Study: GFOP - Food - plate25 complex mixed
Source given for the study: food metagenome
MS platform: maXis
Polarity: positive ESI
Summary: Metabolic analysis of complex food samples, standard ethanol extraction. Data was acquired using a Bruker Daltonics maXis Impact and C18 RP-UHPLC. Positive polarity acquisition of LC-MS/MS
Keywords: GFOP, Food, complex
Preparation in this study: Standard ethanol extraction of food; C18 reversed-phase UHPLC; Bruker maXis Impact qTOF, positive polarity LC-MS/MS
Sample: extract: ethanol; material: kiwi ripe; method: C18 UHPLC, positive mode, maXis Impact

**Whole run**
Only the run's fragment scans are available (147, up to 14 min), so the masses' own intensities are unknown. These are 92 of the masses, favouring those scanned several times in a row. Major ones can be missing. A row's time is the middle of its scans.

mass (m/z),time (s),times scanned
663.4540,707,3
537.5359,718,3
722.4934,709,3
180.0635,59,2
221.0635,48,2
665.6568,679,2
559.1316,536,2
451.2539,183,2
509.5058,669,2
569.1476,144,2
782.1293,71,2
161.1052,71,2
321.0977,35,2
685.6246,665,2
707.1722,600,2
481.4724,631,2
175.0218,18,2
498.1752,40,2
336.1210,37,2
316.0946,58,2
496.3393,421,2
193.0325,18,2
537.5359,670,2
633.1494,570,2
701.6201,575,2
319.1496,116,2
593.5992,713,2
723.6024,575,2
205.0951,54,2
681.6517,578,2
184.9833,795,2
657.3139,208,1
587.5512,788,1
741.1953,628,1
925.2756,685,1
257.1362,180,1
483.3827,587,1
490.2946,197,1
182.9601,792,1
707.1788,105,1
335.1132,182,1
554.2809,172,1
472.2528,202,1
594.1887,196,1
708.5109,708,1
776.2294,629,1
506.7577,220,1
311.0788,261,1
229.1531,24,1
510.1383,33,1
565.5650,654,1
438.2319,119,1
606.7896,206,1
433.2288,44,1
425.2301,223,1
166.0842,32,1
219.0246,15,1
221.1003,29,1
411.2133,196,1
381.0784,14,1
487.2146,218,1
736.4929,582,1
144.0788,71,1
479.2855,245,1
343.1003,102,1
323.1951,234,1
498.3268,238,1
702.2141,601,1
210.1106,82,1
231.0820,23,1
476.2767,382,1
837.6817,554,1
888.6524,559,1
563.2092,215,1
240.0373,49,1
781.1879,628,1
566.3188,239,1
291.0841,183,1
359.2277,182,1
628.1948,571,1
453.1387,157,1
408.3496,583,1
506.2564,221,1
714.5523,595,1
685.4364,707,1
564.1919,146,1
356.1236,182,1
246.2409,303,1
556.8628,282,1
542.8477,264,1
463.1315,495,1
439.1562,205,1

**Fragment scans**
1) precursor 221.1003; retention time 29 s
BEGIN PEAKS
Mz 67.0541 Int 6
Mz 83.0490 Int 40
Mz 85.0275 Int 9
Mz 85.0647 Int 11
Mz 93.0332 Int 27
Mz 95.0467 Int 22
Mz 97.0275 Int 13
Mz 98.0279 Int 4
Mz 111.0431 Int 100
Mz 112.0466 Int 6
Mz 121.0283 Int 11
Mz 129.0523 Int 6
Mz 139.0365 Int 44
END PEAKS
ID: Likely formula C9H16O6 ([M+H]+, ion C9H17O6+).
Annotated peaks:
121.0283 = C7H5O2+
111.0431 = C6H7O2+
97.0275 = C5H5O2+
93.0332 = C6H5O+
85.0647 = C5H9O+ loss of C4H8O5
85.0275 = C4H5O2+ loss of C5H12O4
83.0490 = C5H7O+ loss of C4H10O5
67.0541 = C5H7+ loss of C4H10O6

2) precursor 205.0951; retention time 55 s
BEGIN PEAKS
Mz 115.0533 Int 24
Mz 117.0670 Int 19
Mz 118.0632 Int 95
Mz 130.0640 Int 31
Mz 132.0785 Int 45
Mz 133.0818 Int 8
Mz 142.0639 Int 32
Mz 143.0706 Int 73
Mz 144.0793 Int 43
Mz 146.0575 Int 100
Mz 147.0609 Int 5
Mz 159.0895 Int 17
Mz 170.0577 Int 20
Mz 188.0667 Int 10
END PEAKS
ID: Likely formula C9H14N2O2 ([M+Na]+, ion C9H14N2NaO2+). Another ion of the same compound would help confirm this.
Annotated peaks:
188.0667 = C9H11NNaO2+ loss of NH3
159.0895 = C8H12N2Na+ loss of CH2O2
146.0575 = C7H9NNaO+ loss of C2H5NO
143.0706 = C8H10NNa+•
132.0785 = C7H11NNa+ loss of C2H3NO2
130.0640 = C9H8N+
118.0632 = C6H9NNa+ loss of C3H5NO2
115.0533 = C9H7+

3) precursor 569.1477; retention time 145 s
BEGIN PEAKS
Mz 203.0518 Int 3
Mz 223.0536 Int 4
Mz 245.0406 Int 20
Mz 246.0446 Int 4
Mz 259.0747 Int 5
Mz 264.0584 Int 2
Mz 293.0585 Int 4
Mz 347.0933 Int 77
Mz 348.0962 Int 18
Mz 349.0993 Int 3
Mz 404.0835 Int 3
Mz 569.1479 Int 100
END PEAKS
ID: Likely formula C23H30O15 ([M+Na]+, ion C23H30NaO15+).
Annotated peaks:
569.1479 = C23H30NaO15+ (precursor)
347.0933 = C12H20NaO10+
259.0747 = C18H11O2+
245.0406 = C11H10NaO5+
Candidates for C23H30O15 [M+Na]+, with the chance of each:
0.10 COc1cc2ccc(=O)oc2c(OC)c1OC1OC(COC2OC(CO)C(O)C(O)C2O)C(O)C(O)C1O
0.03 COc1cc2ccc(=O)oc2c(OC)c1OC1OC(CO)C(O)C(O)C1OC1OC(CO)C(O)C(O)C1O (in silico)
0.87 not listed

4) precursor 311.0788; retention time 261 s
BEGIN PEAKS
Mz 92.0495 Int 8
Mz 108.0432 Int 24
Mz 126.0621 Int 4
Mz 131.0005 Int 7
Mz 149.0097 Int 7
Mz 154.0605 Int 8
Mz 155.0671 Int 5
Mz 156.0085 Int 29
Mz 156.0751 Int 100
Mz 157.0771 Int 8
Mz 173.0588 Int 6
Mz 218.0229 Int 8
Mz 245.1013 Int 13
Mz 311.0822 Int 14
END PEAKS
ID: [M+H]+, C12H14N4O4S, COc1cc(NS(=O)(=O)c2ccc(N)cc2)nc(OC)n1, Sulfadimethoxine [level 2] Ambiguous: Sulfadoxine (COc1ncnc(NS(=O)(=O)c2ccc(N)cc2)c1OC) fits too.
Annotated peaks:
311.0822 = C12H15N4O4S+ (precursor)
245.1013 = C12H13N4O2+ loss of H2O2S
218.0229 = C6H8N3O4S+ loss of C6H7N
154.0605 = C6H8N3O2+ loss of C6H7NO2S
108.0432 = C6H6NO+
92.0495 = C6H6N+

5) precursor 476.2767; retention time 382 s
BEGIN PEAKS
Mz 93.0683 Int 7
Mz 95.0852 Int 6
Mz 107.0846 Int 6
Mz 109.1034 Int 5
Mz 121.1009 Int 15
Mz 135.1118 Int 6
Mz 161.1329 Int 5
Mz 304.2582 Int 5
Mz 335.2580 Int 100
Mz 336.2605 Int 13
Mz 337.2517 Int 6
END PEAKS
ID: Fragments are those of a lysophosphatidylethanolamine. Mass fits LPE 18:3, C23H42NO7P, as [M+H]+.
Annotated peaks:
335.2580 = C21H35O3+ loss of C2H8NO4P
161.1329 = C12H17+
121.1009 = C9H13+
107.0846 = C8H11+
95.0852 = C7H11+

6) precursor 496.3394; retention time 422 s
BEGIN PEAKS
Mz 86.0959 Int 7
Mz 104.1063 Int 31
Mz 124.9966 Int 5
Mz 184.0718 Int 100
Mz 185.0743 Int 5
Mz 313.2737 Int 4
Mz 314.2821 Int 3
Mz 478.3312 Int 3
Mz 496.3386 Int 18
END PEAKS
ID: Fragments are those of a lysophosphatidylcholine. Mass fits LPC 16:0, C24H50NO7P, as [M+H]+. Branching and the place of the chain on the backbone are not determined.
Annotated peaks:
496.3386 = C24H51NO7P+ (precursor)
184.0718 = C5H15NO4P+
104.1063 = C5H14NO+
86.0959 = C5H12N+

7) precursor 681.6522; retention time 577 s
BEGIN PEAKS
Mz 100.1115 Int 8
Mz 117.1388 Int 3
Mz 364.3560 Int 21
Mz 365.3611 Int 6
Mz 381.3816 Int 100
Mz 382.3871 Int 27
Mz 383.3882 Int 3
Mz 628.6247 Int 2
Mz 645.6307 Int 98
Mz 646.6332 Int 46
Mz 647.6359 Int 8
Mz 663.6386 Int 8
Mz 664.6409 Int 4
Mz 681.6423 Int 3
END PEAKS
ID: Tentatively CCCCCCC(O)CCCCCCCCCCC(=O)NCCCCCCNC(=O)CCCCCCCCCCC(O)CCCCCC or a related isomer (C42H84N2O4, [M+H]+).
Annotated peaks:
681.6423 = C42H85N2O4+ (precursor)
663.6386 = C42H83N2O3+ loss of H2O
645.6307 = C42H81N2O2+ loss of 2 H2O
381.3816 = C24H49N2O+
364.3560 = C24H46NO+
100.1115 = C6H14N+

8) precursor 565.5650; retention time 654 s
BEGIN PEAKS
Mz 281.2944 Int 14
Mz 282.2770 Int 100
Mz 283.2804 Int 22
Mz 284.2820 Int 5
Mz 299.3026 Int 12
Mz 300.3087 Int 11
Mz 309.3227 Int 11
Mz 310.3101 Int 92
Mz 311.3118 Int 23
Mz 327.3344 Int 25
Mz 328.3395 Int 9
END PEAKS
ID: Tentatively N-[2-(hexadecanoylamino)ethyl]octadecanamide, CCCCCCCCCCCCCCCCCC(=O)NCCNC(=O)CCCCCCCCCCCCCCC or a related isomer (C36H72N2O2, [M+H]+). Class: Fatty Acyls.
Annotated peaks:
327.3344 = C20H43N2O+
310.3101 = C20H40NO+
282.2770 = C18H36NO+
281.2944 = C18H37N2+
Candidates for C36H72N2O2 [M+H]+, with the chance of each:
0.43 N-[2-(hexadecanoylamino)ethyl]octadecanamide, CCCCCCCCCCCCCCCCCC(=O)NCCNC(=O)CCCCCCCCCCCCCCC
0.57 not listed

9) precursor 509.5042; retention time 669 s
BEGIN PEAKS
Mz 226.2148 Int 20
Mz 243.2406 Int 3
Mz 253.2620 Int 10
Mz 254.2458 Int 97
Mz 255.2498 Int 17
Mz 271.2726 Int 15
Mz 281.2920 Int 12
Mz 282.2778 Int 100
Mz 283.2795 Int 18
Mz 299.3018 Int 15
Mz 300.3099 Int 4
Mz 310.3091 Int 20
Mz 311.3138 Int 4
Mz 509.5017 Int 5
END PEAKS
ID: Tentatively N-[2-(tetradecanoylamino)ethyl]hexadecanamide, CCCCCCCCCCCCCCCC(=O)NCCNC(=O)CCCCCCCCCCCCC or a related isomer (C32H64N2O2, [M+H]+). Class: Fatty Acyls.
Annotated peaks:
509.5017 = C32H65N2O2+ (precursor)
310.3091 = C20H40NO+ loss of C12H25NO
282.2778 = C18H36NO+
271.2726 = C16H35N2O+
254.2458 = C16H32NO+
253.2620 = C16H33N2+
226.2148 = C14H28NO+

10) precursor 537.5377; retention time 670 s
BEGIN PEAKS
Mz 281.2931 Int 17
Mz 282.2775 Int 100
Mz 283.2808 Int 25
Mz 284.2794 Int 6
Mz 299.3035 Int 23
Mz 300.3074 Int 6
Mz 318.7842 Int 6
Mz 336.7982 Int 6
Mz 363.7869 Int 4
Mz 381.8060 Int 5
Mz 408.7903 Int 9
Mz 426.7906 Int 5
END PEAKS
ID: Tentatively N-[2-(hexadecanoylamino)ethyl]hexadecanamide, CCCCCCCCCCCCCCCC(=O)NCCNC(=O)CCCCCCCCCCCCCCC or a related isomer (C34H68N2O2, [M+H]+). Class: Fatty Acyls. This scan alone may not settle the call.
Annotated peaks:
299.3035 = C18H39N2O+
282.2775 = C18H36NO+
281.2931 = C18H37N2+

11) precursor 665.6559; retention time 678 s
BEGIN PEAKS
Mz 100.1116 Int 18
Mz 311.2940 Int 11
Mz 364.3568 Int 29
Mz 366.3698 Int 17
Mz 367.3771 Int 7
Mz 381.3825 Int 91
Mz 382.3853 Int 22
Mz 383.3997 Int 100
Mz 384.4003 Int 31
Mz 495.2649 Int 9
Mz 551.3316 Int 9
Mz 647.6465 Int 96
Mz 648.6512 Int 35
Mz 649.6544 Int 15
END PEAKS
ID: Likely formula C42H84N2O3 ([M+H]+, ion C42H85N2O3+). Class: Fatty Acyls.
Annotated peaks:
647.6465 = C42H83N2O2+ loss of H2O
383.3997 = C24H51N2O+
381.3825 = C24H49N2O+
366.3698 = C24H48NO+
364.3568 = C24H46NO+
311.2940 = C20H39O2+
100.1116 = C6H14N+
Candidates for C42H84N2O3 [M+H]+, with the chance of each:
0.19 CCCCCCCCCCCCCCCCCC(=O)NCCCCCCNC(=O)CCCCCCCCCCC(O)CCCCCC (in silico)
0.81 not listed

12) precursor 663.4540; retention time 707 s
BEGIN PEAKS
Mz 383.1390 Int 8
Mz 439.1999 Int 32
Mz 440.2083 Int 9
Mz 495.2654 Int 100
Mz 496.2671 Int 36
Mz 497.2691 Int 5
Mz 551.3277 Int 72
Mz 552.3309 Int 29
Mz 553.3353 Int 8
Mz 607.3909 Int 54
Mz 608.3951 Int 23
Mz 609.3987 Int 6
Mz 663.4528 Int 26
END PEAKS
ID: [M+H]+, C42H63O4P, c1c(C(C)(C)C)ccc(OP(=O)(Oc2ccc(C(C)(C)C)cc2C(C)(C)C)Oc2ccc(C(C)(C)C)cc2C(C)(C)C)c1C(C)(C)C, Tris(2,4-di-tert-butylphenyl)phosphate [level 2].
Annotated peaks:
663.4528 = C42H64O4P+ (precursor)
607.3909 = C38H56O4P+ loss of C4H8
551.3277 = C34H48O4P+ loss of C8H16
495.2654 = C30H40O4P+ loss of C12H24
439.1999 = C26H32O4P+
383.1390 = C22H24O4P+

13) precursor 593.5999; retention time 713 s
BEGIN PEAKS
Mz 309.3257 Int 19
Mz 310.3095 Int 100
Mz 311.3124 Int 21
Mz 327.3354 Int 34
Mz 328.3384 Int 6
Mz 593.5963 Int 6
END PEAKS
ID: Tentatively CCCCCCCCCCCCCCCCCC(=O)NCCNC(=O)CCCCCCCCCCCCCCCCC or a related isomer (C38H76N2O2, [M+H]+). Class: Fatty Acyls.
Annotated peaks:
593.5963 = C38H77N2O2+ (precursor)
327.3354 = C20H43N2O+
310.3095 = C20H40NO+
309.3257 = C20H41N2+

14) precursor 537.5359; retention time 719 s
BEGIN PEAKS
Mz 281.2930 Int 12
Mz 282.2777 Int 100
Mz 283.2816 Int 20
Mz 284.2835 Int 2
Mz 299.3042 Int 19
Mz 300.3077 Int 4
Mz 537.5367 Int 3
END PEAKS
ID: Tentatively N-[2-(hexadecanoylamino)ethyl]hexadecanamide, CCCCCCCCCCCCCCCC(=O)NCCNC(=O)CCCCCCCCCCCCCCC or a related isomer (C34H68N2O2, [M+H]+). Class: Fatty Acyls.
Annotated peaks:
537.5367 = C34H69N2O2+ (precursor)
299.3042 = C18H39N2O+
282.2777 = C18H36NO+
281.2930 = C18H37N2+

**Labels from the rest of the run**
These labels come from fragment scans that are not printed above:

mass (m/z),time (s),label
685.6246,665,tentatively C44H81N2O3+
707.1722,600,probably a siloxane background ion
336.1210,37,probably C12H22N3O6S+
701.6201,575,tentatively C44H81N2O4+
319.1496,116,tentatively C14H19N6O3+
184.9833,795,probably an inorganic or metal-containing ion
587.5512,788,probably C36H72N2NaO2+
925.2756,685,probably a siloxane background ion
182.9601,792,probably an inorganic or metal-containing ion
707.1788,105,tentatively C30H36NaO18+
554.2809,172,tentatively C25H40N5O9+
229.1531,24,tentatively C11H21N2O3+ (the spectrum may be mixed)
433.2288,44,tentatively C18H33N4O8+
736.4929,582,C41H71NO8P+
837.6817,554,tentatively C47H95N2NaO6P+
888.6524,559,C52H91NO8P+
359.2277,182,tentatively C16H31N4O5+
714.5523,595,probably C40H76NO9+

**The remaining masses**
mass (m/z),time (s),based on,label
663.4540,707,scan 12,"putatively Tris(2,4-di-tert-butylphenyl)phosphate, C42H63O4P [M+H]+, usually a lab contaminant"
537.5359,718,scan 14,"tentatively N-[2-(hexadecanoylamino)ethyl]hexadecanamide or an isomer, C34H68N2O2 [M+H]+, usually a lab contaminant"
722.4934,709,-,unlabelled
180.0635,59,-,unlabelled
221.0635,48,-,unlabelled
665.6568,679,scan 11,probably C42H84N2O3 [M+H]+
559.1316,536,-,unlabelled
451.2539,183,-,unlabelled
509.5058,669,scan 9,"tentatively N-[2-(tetradecanoylamino)ethyl]hexadecanamide or an isomer, C32H64N2O2 [M+H]+, usually a lab contaminant"
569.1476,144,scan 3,probably C23H30O15 [M+Na]+
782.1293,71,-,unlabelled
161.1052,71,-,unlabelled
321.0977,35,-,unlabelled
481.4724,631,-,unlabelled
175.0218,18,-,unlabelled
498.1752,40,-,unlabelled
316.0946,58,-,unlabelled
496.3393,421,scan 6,"LPC 16:0, C24H50NO7P [M+H]+"
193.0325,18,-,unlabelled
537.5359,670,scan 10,"tentatively N-[2-(hexadecanoylamino)ethyl]hexadecanamide or an isomer, C34H68N2O2 [M+H]+, usually a lab contaminant"
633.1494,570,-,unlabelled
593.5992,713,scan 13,"tentatively CCCCCCCCCCCCCCCCCC(=O)NCCNC(=O)CCCCCCCCCCCCCCCCC or an isomer, C38H76N2O2 [M+H]+, usually a lab contaminant"
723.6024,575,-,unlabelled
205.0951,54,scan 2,probably C9H14N2O2 [M+Na]+
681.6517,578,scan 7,"tentatively CCCCCCC(O)CCCCCCCCCCC(=O)NCCCCCCNC(=O)CCCCCCCCCCC(O)CCCCCC or an isomer, C42H84N2O4 [M+H]+, usually a lab contaminant"
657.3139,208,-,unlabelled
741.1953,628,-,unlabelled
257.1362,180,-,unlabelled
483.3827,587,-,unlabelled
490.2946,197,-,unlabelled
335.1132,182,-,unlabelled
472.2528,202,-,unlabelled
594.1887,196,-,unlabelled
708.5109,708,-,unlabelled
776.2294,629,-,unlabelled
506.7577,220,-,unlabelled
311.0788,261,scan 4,"putatively Sulfadimethoxine or an isomer, C12H14N4O4S [M+H]+, often an added standard"
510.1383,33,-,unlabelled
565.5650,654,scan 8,"tentatively N-[2-(hexadecanoylamino)ethyl]octadecanamide or an isomer, C36H72N2O2 [M+H]+, usually a lab contaminant"
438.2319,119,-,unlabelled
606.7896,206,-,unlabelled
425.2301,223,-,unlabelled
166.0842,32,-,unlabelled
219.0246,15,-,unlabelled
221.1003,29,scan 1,probably C9H16O6 [M+H]+
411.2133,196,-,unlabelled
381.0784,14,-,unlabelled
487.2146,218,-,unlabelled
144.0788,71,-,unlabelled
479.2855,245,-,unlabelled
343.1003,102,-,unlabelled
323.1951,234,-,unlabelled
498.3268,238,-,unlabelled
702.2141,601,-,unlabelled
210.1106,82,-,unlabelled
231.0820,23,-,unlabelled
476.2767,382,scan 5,"LPE 18:3, C23H42NO7P [M+H]+"
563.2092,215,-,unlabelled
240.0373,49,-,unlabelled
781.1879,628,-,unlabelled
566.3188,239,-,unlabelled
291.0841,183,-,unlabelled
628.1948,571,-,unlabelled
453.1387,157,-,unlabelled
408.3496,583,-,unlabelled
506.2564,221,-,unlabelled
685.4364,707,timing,"probably [M+Na]+ of the molecule that gives 663.4540 (putatively Tris(2,4-di-tert-butylphenyl)phosphate), usually a lab contaminant"
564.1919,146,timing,probably [M+NH4]+ of the molecule that gives 569.1476 (C23H30O15)
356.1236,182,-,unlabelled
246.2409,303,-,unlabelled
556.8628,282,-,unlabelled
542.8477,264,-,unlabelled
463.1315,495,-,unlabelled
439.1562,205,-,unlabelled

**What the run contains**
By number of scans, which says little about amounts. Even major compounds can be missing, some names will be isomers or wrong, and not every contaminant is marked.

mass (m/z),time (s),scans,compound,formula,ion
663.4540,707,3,"putatively Tris(2,4-di-tert-butylphenyl)phosphate, usually a lab contaminant",C42H63O4P,[M+H]+
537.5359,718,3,"tentatively N-[2-(hexadecanoylamino)ethyl]hexadecanamide or an isomer, usually a lab contaminant",C34H68N2O2,[M+H]+
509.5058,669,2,"tentatively N-[2-(tetradecanoylamino)ethyl]hexadecanamide or an isomer, usually a lab contaminant",C32H64N2O2,[M+H]+
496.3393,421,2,LPC 16:0,C24H50NO7P,[M+H]+
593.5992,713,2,"tentatively CCCCCCCCCCCCCCCCCC(=O)NCCNC(=O)CCCCCCCCCCCCCCCCC or an isomer, usually a lab contaminant",C38H76N2O2,[M+H]+
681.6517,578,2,"tentatively CCCCCCC(O)CCCCCCCCCCC(=O)NCCCCCCNC(=O)CCCCCCCCCCC(O)CCCCCC or an isomer, usually a lab contaminant",C42H84N2O4,[M+H]+
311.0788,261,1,"putatively Sulfadimethoxine or an isomer, often an added standard",C12H14N4O4S,[M+H]+
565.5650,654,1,"tentatively N-[2-(hexadecanoylamino)ethyl]octadecanamide or an isomer, usually a lab contaminant",C36H72N2O2,[M+H]+
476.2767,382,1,LPE 18:3,C23H42NO7P,[M+H]+